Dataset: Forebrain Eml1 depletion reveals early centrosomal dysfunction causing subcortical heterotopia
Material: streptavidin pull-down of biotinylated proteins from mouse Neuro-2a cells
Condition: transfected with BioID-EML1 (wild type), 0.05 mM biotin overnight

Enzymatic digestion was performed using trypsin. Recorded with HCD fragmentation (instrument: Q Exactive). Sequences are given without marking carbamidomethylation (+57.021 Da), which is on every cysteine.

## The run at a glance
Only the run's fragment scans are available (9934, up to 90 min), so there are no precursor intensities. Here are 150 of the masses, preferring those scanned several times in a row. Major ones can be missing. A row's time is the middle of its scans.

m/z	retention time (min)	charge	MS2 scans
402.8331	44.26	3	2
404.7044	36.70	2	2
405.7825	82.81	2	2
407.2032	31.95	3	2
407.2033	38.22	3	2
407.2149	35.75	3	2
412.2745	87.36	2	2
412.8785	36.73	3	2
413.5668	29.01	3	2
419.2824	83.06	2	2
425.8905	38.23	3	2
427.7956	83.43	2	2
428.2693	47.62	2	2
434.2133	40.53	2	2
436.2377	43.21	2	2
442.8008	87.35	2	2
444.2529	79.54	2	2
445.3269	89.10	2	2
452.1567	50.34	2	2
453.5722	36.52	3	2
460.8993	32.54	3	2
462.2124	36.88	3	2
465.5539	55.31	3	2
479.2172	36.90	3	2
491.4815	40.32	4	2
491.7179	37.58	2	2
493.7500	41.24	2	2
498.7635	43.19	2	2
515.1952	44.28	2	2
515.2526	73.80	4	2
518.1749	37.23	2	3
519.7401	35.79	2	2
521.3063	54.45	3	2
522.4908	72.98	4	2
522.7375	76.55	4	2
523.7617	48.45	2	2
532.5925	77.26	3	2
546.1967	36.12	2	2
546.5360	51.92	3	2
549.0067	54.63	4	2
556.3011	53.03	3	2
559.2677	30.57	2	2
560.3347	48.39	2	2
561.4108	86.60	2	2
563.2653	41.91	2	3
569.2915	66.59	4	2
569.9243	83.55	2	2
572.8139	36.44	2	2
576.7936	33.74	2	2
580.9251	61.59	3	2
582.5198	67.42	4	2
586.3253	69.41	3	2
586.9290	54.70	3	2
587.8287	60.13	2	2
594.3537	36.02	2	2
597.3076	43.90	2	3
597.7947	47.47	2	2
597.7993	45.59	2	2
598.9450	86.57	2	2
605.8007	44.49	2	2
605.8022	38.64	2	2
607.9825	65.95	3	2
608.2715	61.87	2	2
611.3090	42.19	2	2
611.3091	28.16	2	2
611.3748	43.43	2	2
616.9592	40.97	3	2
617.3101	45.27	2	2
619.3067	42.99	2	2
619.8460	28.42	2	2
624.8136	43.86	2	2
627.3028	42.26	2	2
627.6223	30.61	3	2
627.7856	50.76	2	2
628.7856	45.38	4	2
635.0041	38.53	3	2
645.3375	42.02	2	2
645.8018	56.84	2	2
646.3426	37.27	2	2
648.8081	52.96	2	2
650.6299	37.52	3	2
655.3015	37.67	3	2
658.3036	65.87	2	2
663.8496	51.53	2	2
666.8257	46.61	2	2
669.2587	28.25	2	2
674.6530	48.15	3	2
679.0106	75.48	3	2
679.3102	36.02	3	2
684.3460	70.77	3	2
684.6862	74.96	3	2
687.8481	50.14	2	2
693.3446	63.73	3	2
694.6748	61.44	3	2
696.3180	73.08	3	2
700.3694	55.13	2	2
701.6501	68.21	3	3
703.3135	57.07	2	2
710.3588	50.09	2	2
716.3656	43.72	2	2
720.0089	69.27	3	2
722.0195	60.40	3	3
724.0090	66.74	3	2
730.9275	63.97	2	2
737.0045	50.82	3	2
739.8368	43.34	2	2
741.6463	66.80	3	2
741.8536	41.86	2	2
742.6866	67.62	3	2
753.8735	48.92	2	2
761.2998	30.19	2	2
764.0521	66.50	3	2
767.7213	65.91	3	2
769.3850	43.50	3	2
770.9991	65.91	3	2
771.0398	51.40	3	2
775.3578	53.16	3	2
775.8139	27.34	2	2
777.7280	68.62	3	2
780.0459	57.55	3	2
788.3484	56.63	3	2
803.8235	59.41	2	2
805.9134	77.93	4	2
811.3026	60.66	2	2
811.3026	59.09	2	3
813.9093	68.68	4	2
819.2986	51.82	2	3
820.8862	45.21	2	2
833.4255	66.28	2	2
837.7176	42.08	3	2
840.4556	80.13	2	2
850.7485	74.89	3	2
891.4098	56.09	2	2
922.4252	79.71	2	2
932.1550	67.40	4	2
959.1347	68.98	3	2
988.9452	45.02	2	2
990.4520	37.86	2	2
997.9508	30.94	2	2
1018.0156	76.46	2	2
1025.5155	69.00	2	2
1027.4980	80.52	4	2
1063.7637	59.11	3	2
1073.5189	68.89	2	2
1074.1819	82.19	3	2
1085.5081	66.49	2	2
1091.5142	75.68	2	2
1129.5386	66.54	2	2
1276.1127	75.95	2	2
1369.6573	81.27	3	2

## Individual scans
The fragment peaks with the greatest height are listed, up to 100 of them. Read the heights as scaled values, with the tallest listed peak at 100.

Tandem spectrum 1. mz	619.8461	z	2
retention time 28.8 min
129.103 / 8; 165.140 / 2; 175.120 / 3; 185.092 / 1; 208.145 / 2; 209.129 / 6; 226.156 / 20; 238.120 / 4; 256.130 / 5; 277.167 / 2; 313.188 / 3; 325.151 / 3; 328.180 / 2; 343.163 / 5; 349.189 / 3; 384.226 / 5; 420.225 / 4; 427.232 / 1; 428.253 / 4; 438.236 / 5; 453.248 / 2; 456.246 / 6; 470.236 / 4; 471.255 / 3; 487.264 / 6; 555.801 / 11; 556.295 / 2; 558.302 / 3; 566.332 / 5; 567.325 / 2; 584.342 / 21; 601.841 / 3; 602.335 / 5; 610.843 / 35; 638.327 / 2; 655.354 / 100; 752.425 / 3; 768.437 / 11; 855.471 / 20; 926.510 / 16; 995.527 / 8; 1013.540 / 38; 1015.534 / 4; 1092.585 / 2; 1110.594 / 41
Peak identities: 175.120 y1 +R, 487.264 y5, 558.302 y6 +A, 655.354 y7 +P, 328.180 y7^2+, 768.437 y8 +L, 855.471 y9 +S, 926.510 y10 +A, 1013.540 y11 +S, 1110.594 y12 +P, 555.801 y12^2+, 226.156 b2 +KP, 313.188 b3 +S, 384.226 b4 +A, 471.255 b5 +S, 584.342 b6 +L, 752.425 b8 +PA, 470.236 y5-17, 638.327 y7-17, 995.527 y11-18, 1092.585 y12-18, 208.145 b2-18, 209.129 b2-17, 453.248 b5-18, 566.332 b6-18, 610.843 precursor-18^2+, 185.092 internal-PS, 238.120 internal-PSA-18, 256.130 internal-PSA, 343.163 internal-PSAS, 456.246 internal-PSASL
Top candidate: KPSASLPAPSGAR
Estimated probability: 0.99
Protein: Echinoderm microtubule-associated protein-like 1 (Eml1, Q05BC3)

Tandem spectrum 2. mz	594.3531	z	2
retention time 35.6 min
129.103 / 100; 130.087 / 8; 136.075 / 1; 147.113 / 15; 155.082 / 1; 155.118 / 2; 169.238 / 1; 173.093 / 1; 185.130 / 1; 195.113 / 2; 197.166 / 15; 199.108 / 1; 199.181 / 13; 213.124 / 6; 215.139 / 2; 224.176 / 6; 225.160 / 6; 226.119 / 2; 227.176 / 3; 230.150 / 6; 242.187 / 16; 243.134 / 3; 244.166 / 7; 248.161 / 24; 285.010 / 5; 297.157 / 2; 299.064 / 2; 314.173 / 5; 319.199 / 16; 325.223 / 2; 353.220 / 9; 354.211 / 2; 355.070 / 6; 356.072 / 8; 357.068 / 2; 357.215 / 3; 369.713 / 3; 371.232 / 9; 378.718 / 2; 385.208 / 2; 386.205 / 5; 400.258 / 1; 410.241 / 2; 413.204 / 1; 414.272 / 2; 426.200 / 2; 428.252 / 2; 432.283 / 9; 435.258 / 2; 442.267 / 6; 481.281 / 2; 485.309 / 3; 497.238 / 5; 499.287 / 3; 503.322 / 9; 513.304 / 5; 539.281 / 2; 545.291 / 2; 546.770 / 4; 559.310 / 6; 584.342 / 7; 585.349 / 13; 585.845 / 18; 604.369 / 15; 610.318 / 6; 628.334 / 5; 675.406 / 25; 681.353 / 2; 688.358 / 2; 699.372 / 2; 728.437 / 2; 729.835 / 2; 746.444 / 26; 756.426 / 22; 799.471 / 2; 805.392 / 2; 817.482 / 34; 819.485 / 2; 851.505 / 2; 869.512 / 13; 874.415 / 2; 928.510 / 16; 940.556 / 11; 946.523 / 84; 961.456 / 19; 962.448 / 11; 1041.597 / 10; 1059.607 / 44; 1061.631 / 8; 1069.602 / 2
Peak identities: 147.113 y1 +K, 248.161 y2 +T, 319.199 y3 +A, 432.283 y4 +L, 503.322 y5 +A, 604.369 y6 +T, 675.406 y7 +A, 746.444 y8 +A, 817.482 y9 +A, 946.523 y10 +E, 1059.607 y11 +L, 242.187 b2 +KL, 371.232 b3 +E, 442.267 b4 +A, 513.304 b5 +A, 584.342 b6 +A, 756.426 b8 +TA, 378.718 b8^2+, 869.512 b9 +L, 435.258 b9^2+, 940.556 b10 +A, 1041.597 b11 +T, 129.103 y1-18, 130.087 y1-17, 230.150 y2-18, 414.272 y4-18, 485.309 y5-18, 728.437 y8-18, 799.471 y9-18, 928.510 y10-18, 224.176 b2-18, 225.160 b2-17, 353.220 b3-18, 369.713 b8-18^2+, 851.505 b9-18, 585.349 precursor-18^2+, 585.845 precursor-17^2+, 155.082 internal-AT-18, 173.093 internal-AT, 185.130 internal-AL, 215.139 internal-LE-28, 243.134 internal-LE, 314.173 internal-LEA, 357.215 internal-ATAL, 385.208 internal-LEAA
Top candidate: KLEAAATALATK
Estimated probability: 0.99
Protein: Large ribosomal subunit protein uL4 (Rpl4, Q9D8E6)

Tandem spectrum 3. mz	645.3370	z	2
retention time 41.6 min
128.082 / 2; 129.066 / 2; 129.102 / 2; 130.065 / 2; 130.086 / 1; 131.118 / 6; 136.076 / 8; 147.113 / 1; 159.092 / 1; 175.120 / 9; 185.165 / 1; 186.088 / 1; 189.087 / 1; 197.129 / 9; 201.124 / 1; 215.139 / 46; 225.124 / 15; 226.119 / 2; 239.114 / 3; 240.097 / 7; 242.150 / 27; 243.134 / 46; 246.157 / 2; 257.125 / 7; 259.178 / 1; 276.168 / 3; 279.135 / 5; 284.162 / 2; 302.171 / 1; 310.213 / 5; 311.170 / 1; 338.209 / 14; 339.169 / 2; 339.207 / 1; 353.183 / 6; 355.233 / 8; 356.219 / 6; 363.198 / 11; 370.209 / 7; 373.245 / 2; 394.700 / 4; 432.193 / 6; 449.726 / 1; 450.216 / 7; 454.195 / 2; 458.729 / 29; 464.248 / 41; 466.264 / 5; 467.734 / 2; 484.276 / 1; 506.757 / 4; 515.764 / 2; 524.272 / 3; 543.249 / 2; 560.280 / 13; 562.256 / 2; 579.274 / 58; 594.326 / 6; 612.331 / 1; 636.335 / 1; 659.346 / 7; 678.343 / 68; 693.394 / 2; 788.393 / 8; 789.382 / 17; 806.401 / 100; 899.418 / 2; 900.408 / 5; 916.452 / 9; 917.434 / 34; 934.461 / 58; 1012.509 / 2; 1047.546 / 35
Peak identities: 175.120 y1 +R, 276.168 y2 +T, 363.198 y3 +S, 464.248 y4 +T, 579.274 y5 +D, 678.343 y6 +V, 806.401 y7 +Q, 934.461 y8 +Q, 467.734 y8^2+, 1047.546 y9 +L, 524.272 y9^2+, 243.134 b2 +EL, 356.219 b3 +L, 484.276 b4 +Q, 612.331 b5 +Q, 788.393 y7-18, 789.382 y7-17, 394.700 y7-18^2+, 916.452 y8-18, 917.434 y8-17, 458.729 y8-18^2+, 515.764 y9-17^2+, 225.124 b2-18, 338.209 b3-18, 466.264 b4-18, 594.326 b5-18, 693.394 b6-18, 215.139 a2, 636.335 precursor-18^2+, 189.087 internal-TS, 242.150 internal-LQ, 257.125 internal-QQ, 355.233 internal-LLQ, 370.209 internal-LQQ
Top candidate: ELLQQVDTSTR
Estimated probability: 0.99
Protein: Keratin, type II cytoskeletal 1 (KRT1, P04264, Homo sapiens) (or a close relative), a common contaminant

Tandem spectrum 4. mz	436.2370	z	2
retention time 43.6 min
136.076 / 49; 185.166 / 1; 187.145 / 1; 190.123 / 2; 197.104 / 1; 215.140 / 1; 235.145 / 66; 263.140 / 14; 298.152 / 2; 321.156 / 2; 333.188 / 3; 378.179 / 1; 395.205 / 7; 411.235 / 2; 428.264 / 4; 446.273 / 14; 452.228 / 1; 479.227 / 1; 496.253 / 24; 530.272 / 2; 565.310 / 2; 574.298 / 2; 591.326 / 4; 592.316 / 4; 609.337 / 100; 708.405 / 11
Peak identities: 395.205 y3 +GRY, 496.253 y4 +T, 609.337 y5 +L, 708.405 y6 +V, 263.140 b2 +YV, 321.156 y2-17, 378.179 y3-17, 479.227 y4-17, 591.326 y5-18, 592.316 y5-17, 235.145 a2, 187.145 internal-LT-28, 215.140 internal-LT, 428.264 internal-LTGR, 136.076 immonium Y
Top candidate: YVLTGRY
Estimated probability: 0.99
Protein: Streptavidin (P22629, Streptomyces avidinii), a common contaminant

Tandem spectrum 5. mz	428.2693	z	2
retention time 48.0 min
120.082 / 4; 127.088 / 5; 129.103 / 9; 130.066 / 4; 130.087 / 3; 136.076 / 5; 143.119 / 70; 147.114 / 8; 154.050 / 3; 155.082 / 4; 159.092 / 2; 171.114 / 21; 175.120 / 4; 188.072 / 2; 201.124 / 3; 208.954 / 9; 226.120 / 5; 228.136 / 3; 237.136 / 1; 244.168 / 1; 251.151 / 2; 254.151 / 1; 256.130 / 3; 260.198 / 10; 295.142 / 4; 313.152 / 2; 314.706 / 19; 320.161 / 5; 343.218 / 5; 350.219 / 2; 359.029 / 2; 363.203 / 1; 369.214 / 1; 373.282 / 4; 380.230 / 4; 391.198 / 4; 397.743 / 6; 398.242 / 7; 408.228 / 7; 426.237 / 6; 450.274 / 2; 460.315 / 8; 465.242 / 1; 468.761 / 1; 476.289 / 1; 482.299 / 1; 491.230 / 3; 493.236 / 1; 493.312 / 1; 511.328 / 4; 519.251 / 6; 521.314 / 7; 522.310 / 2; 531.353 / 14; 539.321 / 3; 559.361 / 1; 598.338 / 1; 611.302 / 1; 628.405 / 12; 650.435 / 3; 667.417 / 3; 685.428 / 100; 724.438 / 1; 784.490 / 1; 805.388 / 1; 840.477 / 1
Peak identities: 147.114 y1 +K, 260.198 y2 +L, 373.282 y3 +I, 460.315 y4 +S, 531.353 y5 +A, 628.405 y6 +P, 314.706 y6^2+, 685.428 y7 +G, 343.218 y7^2+, 784.490 y8 +V, 171.114 b2 +AV, 228.136 b3 +G, 129.103 y1-18, 130.087 y1-17, 667.417 y7-18, 143.119 a2, 127.088 internal-GP-28, 155.082 internal-GP, 201.124 internal-SI, 226.120 internal-GPA, 254.151 internal-VGP, 256.130 internal-PAS, 313.152 internal-GPAS, 369.214 internal-PASI, 482.299 internal-PASIL
Top candidate: AVGPASILK
Estimated probability: 0.99
Protein: Zinc finger Ran-binding domain-containing protein 2 (Zranb2, Q9R020)

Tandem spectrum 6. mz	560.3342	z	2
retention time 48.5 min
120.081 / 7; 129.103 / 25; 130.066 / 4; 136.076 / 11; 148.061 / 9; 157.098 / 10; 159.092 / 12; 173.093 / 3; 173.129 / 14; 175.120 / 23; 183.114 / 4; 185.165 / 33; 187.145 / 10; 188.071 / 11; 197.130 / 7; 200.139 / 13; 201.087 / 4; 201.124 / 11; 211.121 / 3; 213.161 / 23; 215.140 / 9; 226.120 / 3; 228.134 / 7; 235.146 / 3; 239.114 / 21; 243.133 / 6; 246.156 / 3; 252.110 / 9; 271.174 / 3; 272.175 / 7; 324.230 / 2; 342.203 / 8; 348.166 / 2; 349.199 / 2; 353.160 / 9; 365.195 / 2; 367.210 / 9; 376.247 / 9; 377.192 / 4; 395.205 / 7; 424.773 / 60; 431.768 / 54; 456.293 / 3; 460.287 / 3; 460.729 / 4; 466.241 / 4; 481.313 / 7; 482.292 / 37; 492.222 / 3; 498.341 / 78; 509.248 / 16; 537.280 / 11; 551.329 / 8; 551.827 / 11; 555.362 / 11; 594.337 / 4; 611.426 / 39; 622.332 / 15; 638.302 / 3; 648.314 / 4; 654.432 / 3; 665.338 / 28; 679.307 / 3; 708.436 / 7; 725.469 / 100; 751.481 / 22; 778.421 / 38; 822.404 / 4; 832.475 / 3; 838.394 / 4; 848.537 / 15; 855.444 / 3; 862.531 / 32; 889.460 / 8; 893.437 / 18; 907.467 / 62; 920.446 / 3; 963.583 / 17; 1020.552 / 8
Peak identities: 175.120 y1 +R, 498.341 y4 +PLL, 611.426 y5 +I, 725.469 y6 +N, 862.531 y7 +H, 431.768 y7^2+, 963.583 y8 +T, 482.292 y8^2+, 157.098 b2 +GV, 395.205 b4 +TH, 509.248 b5 +N, 622.332 b6 +I, 832.475 b8 +PL, 271.174 y2-17, 481.313 y4-17, 708.436 y6-17, 377.192 b4-18, 492.222 b5-17, 129.103 a2, 367.210 a4, 594.337 a6, 551.329 precursor-18^2+, 551.827 precursor-17^2+, 173.129 internal-VT-28, 183.114 internal-VT-18, 200.139 internal-NI-28, 201.124 internal-VT, 211.121 internal-TH-28, 228.134 internal-NI, 239.114 internal-TH, 252.110 internal-HN, 324.230 internal-IPL, 353.160 internal-THN, 365.195 internal-HNI, 466.241 internal-THNI
Top candidate: GVTHNIPLLR
Estimated probability: 0.99
Protein: Propionyl-CoA carboxylase alpha chain, mitochondrial (Pcca, Q91ZA3)

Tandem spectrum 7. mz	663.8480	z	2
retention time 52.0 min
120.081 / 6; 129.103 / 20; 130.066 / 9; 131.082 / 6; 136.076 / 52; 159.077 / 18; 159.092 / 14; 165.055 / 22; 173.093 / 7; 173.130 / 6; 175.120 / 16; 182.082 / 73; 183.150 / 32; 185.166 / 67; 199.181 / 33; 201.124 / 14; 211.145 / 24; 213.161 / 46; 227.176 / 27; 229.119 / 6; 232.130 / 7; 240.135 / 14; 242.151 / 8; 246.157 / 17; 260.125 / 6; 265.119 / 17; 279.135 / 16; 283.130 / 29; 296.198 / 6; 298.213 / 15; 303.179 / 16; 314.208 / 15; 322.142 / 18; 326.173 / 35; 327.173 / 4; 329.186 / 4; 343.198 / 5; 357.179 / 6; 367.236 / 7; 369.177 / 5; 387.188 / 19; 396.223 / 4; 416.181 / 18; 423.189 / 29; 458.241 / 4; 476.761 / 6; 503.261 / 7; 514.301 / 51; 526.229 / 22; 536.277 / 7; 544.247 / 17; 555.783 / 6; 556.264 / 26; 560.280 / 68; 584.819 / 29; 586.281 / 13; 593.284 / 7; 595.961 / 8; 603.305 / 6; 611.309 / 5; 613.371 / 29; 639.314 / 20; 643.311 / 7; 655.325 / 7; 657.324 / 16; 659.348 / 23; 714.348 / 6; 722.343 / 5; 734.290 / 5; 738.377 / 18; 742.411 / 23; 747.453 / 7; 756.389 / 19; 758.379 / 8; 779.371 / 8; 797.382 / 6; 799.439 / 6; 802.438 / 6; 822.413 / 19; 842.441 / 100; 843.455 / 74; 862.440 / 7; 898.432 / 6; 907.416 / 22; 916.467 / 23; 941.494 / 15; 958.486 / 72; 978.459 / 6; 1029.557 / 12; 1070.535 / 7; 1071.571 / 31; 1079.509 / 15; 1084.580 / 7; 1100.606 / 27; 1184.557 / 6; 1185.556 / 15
Peak identities: 175.120 y1 +R, 514.301 y4 +PLE, 613.371 y5 +V, 742.411 y6 +E, 843.455 y7 +T, 958.486 y8 +D, 1071.571 y9 +L, 584.819 y10^2+ +P, 159.077 b2 +GT, 131.082 a2
Top candidate: GTPLDTEVPLER
Estimated probability: 0.99
Protein: Pyruvate carboxylase, mitochondrial (Pc, Q05920)

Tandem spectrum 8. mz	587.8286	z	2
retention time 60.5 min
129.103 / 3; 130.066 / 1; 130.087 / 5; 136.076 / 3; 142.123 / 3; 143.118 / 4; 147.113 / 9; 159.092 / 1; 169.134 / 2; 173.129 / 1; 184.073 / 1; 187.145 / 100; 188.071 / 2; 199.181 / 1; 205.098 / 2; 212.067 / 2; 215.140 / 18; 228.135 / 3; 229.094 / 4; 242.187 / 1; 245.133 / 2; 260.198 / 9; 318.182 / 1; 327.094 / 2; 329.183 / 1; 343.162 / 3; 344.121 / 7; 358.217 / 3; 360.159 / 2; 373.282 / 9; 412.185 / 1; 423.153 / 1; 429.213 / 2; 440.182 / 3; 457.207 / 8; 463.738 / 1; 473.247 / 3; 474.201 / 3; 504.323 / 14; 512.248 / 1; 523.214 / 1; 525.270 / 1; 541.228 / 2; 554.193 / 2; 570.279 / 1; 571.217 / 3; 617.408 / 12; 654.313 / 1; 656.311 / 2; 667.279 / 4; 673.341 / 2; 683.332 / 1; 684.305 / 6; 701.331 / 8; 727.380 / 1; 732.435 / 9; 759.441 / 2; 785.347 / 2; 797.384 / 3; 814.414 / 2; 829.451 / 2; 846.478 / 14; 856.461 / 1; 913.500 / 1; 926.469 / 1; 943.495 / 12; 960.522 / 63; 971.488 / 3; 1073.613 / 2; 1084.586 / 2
Peak identities: 147.113 y1 +K, 260.198 y2 +I, 373.282 y3 +L, 504.323 y4 +M, 617.408 y5 +I, 732.435 y6 +D, 846.478 y7 +N, 960.522 y8 +N, 1073.613 y9 +L, 215.140 b2 +TL, 329.183 b3 +N, 129.103 y1-18, 130.087 y1-17, 242.187 y2-18, 829.451 y7-17, 943.495 y8-17, 541.228 b5-17, 654.313 b6-17, 785.347 b7-17, 187.145 a2, 228.135 internal-LN, 229.094 internal-NN, 245.133 internal-IM, 343.162 internal-NDI, 344.121 internal-NND, 358.217 internal-IML, 360.159 internal-DIM, 457.207 internal-LNND, 473.247 internal-DIML, 474.201 internal-NDIM
Top candidate: TLNNDIMLIK
Estimated probability: 0.95
Protein: Serine protease 1 (PRSS1, P00760, Bos taurus) (or a close relative), a common contaminant

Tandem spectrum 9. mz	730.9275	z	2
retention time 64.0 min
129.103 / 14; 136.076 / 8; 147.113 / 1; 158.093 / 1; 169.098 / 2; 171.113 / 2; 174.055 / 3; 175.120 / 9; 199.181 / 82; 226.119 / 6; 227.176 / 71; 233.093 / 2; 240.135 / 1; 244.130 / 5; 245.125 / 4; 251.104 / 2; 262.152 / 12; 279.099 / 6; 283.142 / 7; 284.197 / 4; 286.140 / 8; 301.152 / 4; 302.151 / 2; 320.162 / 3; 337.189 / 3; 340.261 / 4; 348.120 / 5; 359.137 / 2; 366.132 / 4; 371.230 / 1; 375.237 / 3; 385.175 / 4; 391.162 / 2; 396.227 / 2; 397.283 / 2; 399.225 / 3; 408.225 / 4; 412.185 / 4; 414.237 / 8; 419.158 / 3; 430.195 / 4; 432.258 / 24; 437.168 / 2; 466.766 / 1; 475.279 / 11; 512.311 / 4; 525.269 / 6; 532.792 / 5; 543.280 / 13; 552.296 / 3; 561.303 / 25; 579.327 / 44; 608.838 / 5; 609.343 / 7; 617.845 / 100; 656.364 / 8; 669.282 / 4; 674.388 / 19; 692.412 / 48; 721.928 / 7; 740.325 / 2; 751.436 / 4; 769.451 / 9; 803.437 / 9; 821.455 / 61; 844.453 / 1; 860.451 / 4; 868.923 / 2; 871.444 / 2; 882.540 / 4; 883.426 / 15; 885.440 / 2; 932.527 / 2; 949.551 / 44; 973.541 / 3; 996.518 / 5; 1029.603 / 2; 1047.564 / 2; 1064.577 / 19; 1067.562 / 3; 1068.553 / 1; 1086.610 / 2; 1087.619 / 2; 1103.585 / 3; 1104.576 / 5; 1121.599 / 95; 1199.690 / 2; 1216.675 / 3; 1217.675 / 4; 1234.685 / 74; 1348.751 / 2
Peak identities: 175.120 y1 +R, 262.152 y2 +S, 375.237 y3 +I, 432.258 y4 +G, 579.327 y5 +F, 692.412 y6 +I, 821.455 y7 +E, 949.551 y8 +K, 475.279 y8^2+, 1064.577 y9 +D, 532.792 y9^2+, 1121.599 y10 +G, 561.303 y10^2+, 1234.685 y11 +I, 617.845 y11^2+, 674.388 y12^2+ +I, 227.176 b2 +LI, 340.261 b3 +I, 397.283 b4 +G, 512.311 b5 +D, 769.451 b7 +KE, 882.540 b8 +I, 1029.603 b9 +F, 158.093 y1-17, 245.125 y2-17, 803.437 y7-18, 932.527 y8-17, 466.766 y8-17^2+, 1103.585 y10-18, 1104.576 y10-17, 552.296 y10-18^2+, 1216.675 y11-18, 608.838 y11-18^2+, 751.436 b7-18, 199.181 a2, 721.928 precursor-18^2+, 171.113 internal-IG, 244.130 internal-DK, 284.197 internal-IIG, 286.140 internal-IGD, 301.152 internal-GDK, 371.230 internal-KEI, 399.225 internal-IIGD, 414.237 internal-IGDK, 430.195 internal-GDKE, 609.343 y11-18^2+ isotope
Top candidate: LIIGDKEIFGISR
Estimated probability: 0.99
Protein: Bifunctional ligase/repressor BirA (birA, P06709, Escherichia coli), a common contaminant

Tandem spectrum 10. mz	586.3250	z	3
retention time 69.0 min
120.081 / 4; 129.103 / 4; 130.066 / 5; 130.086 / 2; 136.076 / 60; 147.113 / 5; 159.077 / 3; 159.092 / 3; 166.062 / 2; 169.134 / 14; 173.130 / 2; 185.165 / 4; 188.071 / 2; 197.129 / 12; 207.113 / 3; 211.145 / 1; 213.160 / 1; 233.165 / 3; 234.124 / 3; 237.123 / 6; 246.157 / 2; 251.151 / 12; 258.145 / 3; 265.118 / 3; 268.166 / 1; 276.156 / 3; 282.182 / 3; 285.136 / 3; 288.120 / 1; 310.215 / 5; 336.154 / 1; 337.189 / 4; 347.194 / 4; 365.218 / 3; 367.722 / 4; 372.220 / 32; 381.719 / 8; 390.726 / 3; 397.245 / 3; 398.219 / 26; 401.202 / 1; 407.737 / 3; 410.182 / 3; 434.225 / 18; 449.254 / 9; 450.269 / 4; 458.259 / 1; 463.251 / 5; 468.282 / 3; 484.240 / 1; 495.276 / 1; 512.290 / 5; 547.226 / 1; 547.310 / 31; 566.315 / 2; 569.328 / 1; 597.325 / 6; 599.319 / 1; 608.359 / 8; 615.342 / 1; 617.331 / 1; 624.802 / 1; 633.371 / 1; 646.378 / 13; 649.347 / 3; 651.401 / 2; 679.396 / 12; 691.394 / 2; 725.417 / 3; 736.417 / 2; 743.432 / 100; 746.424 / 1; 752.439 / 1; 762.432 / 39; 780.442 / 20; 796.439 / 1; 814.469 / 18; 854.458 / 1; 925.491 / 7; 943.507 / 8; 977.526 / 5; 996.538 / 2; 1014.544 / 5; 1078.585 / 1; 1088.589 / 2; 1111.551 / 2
Peak identities: 147.113 y1 +K, 276.156 y2 +E, 347.194 y3 +A, 434.225 y4 +S, 547.310 y5 +I, 646.378 y6 +V, 743.432 y7 +P, 372.220 y7^2+, 814.469 y8 +A, 407.737 y8^2+, 977.526 y9 +Y, 1078.585 y10 +T, 251.151 b2 +IH, 398.219 b3 +F, 495.276 b4 +P, 608.359 b5 +L, 679.396 b6 +A, 780.442 b7 +T, 390.726 b7^2+, 943.507 b8 +Y, 1014.544 b9 +A, 129.103 y1-18, 130.086 y1-17, 258.145 y2-18, 725.417 y7-18, 762.432 b7-18, 381.719 b7-18^2+, 925.491 b8-18, 463.251 b8-18^2+, 996.538 b9-18, 651.401 a6, 159.077 internal-SA, 169.134 internal-PV-28, 185.165 internal-VI-28, 197.129 internal-PV, 211.145 internal-PL, 213.160 internal-VI, 237.123 internal-TY-28, 265.118 internal-TY, 268.166 internal-APV, 282.182 internal-PLA, 285.136 internal-HF, 288.120 internal-SAE, 310.215 internal-PVI, 336.154 internal-ATY, 397.245 internal-PVIS, 401.202 internal-ISAE, 468.282 internal-PVISA, 597.325 internal-PVISAE, 617.331 internal-PLATYA, 120.081 immonium F, 136.076 immonium Y
Top candidate: IHFPLATYAPVISAEK
Estimated probability: 0.99
Protein: Tubulin alpha-1A chain (Tuba1a, P68369) (or a close relative)

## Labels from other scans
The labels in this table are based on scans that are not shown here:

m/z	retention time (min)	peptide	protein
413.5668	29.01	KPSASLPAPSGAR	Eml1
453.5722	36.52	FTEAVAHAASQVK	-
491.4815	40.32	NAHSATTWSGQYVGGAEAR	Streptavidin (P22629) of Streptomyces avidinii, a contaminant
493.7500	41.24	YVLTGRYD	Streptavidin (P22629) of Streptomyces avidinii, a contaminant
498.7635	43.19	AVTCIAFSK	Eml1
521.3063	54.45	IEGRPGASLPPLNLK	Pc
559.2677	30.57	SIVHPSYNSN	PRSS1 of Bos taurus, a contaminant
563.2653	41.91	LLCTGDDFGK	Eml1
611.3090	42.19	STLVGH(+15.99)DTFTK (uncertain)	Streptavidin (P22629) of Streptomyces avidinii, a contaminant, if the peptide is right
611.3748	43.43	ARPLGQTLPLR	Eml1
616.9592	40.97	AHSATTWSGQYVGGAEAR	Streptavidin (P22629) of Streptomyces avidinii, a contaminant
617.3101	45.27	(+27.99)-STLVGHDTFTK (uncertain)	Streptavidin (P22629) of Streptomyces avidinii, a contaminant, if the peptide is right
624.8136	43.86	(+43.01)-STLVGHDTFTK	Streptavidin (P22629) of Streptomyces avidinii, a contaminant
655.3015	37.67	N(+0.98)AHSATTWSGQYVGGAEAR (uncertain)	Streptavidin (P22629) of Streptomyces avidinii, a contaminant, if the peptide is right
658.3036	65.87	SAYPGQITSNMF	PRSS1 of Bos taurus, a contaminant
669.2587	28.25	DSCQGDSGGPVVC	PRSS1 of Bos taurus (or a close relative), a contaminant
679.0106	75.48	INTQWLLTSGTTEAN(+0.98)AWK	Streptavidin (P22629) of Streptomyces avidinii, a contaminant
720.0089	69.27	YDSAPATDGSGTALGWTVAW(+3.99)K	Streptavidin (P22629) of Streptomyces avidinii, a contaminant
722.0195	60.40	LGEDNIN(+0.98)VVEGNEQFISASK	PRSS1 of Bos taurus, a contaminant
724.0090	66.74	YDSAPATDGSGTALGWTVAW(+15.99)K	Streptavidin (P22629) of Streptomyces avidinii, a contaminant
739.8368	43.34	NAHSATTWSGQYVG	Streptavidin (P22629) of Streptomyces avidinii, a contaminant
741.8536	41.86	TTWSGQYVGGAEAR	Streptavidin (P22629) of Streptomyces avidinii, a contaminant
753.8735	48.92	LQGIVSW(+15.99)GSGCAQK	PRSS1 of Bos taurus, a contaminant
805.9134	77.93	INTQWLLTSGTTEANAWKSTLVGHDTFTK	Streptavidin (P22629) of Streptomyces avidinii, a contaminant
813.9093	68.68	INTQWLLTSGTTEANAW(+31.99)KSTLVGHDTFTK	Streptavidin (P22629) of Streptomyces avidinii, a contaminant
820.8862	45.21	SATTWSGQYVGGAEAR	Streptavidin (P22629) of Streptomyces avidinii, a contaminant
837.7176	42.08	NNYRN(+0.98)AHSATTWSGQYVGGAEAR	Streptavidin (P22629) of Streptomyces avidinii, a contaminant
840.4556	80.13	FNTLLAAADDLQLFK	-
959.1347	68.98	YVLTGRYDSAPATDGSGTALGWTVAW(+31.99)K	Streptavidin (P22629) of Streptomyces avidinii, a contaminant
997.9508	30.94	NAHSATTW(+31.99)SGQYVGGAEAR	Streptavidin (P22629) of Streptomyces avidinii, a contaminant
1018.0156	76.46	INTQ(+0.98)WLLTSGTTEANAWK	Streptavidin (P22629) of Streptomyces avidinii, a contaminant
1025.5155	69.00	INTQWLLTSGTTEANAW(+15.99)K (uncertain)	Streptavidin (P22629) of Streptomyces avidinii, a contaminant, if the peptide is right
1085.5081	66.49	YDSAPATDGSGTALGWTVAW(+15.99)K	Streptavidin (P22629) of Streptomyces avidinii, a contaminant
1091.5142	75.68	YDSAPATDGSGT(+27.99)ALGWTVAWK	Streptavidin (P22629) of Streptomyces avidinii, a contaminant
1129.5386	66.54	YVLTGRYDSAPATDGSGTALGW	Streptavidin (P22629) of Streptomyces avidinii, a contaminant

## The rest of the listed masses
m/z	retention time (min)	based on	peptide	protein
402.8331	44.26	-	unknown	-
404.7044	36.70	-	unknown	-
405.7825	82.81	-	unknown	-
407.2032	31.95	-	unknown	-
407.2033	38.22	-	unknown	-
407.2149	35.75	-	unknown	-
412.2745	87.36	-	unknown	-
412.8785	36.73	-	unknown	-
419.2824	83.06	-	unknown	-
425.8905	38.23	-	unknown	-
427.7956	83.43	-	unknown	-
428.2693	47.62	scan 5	AVGPASILK	Zranb2
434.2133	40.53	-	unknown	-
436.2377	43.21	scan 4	YVLTGRY	Streptavidin (P22629) of Streptomyces avidinii, a contaminant
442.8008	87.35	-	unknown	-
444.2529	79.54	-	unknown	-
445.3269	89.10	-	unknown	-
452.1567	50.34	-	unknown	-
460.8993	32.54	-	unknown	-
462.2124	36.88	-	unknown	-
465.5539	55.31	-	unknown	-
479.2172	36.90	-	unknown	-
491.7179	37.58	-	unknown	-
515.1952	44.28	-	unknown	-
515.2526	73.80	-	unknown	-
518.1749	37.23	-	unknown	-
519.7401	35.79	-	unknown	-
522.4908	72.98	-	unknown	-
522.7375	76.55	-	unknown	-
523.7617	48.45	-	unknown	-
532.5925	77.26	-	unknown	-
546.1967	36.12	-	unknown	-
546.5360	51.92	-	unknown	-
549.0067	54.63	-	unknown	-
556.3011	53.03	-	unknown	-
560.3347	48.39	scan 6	GVTHNIPLLR	Pcca
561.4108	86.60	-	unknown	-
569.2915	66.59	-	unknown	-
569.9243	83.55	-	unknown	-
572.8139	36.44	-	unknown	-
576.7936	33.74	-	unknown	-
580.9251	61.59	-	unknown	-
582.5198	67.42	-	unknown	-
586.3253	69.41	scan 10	IHFPLATYAPVISAEK	Tuba1a (or a close relative)
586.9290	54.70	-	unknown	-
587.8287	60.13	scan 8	TLNNDIMLIK	PRSS1 of Bos taurus (or a close relative), a contaminant
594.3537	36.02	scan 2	KLEAAATALATK	Rpl4
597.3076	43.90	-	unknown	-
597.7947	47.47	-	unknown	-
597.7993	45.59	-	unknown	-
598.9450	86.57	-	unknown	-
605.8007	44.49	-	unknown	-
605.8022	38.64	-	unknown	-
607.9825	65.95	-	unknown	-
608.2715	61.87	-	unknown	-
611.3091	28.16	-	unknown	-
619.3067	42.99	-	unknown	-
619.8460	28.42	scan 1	KPSASLPAPSGAR	Eml1
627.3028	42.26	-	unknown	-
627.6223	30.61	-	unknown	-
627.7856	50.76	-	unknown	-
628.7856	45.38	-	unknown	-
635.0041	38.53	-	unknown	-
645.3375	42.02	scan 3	ELLQQVDTSTR	KRT1 of Homo sapiens (or a close relative), a contaminant
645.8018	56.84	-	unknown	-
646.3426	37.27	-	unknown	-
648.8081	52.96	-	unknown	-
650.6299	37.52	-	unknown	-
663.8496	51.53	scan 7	GTPLDTEVPLER	Pc
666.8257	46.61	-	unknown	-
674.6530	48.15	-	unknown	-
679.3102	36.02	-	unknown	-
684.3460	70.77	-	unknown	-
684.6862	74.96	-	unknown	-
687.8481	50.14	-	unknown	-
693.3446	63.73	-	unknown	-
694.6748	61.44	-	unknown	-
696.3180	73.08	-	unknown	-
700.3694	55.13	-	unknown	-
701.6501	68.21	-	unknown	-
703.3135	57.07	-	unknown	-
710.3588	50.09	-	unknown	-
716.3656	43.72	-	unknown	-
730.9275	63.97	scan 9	LIIGDKEIFGISR	birA of Escherichia coli, a contaminant
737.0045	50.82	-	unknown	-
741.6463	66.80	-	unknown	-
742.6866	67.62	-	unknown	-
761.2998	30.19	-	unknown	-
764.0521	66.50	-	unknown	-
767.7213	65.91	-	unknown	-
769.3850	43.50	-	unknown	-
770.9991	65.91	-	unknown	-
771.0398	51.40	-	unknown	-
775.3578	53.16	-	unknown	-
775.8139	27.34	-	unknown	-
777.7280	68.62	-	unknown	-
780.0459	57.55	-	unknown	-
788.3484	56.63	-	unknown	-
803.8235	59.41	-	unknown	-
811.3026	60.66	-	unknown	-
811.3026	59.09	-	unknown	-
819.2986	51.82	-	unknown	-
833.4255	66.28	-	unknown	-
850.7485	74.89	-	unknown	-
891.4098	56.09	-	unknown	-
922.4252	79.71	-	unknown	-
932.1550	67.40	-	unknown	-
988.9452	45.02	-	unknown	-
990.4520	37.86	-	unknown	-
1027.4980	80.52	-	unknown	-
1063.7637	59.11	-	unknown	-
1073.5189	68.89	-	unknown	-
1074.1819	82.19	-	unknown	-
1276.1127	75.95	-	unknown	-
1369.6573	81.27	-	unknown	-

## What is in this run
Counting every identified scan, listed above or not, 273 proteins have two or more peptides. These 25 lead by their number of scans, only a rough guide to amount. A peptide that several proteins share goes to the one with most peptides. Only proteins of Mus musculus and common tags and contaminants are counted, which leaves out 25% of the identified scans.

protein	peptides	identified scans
Streptavidin (P22629, Streptomyces avidinii), a common contaminant	84	574
Serine protease 1 (PRSS1, P00760, Bos taurus), a common contaminant	76	238
Echinoderm microtubule-associated protein-like 1 (Eml1, Q05BC3)	84	172
Acetyl-CoA carboxylase 1 (Acaca, Q5SWU9)	104	129
Pyruvate carboxylase, mitochondrial (Pc, Q05920)	73	123
Bifunctional ligase/repressor BirA (birA, P06709, Escherichia coli), a common contaminant	51	104
Propionyl-CoA carboxylase alpha chain, mitochondrial (Pcca, Q91ZA3)	65	94
Keratin, type II cytoskeletal 1 (KRT1, P04264, Homo sapiens), a common contaminant	46	77
Putative gag-pol protein (gag-pol, Q1W5W7)	51	70
Methylcrotonoyl-CoA carboxylase subunit alpha, mitochondrial (Mccc1, Q99MR8)	48	66
Keratin, type I cytoskeletal 10 (KRT10, P13645, Homo sapiens), a common contaminant	29	49
Keratin, type I cytoskeletal 9 (KRT9, P35527, Homo sapiens), a common contaminant	28	42
Keratin, type II cytoskeletal 2 epidermal (KRT2, P35908, Homo sapiens), a common contaminant	33	41
AHNAK nucleoprotein (Ahnak, E9Q616)	37	40
Heat shock cognate 71 kDa protein (Hspa8, P63017)	28	37
Large ribosomal subunit protein eL6 (Rpl6, P47911)	23	35
Heterogeneous nuclear ribonucleoprotein U (Hnrnpu, Q8VEK3)	27	34
Large ribosomal subunit protein uL4 (Rpl4, Q9D8E6)	24	32
Nucleolar RNA helicase 2 (Ddx21, Q9JIK5)	24	28
Large ribosomal subunit protein uL30 (Rpl7, P14148)	21	28
Echinoderm microtubule-associated protein-like 4 (Eml4, Q3UMY5)	26	27
Microtubule-associated protein 1B (Map1b, P14873)	23	25
Myb-binding protein 1A (Mybbp1a, Q7TPV4)	23	25
Elongation factor 2 (Eef2, P58252)	21	24
Heat shock protein HSP 90-beta (Hsp90ab1, P11499)	19	22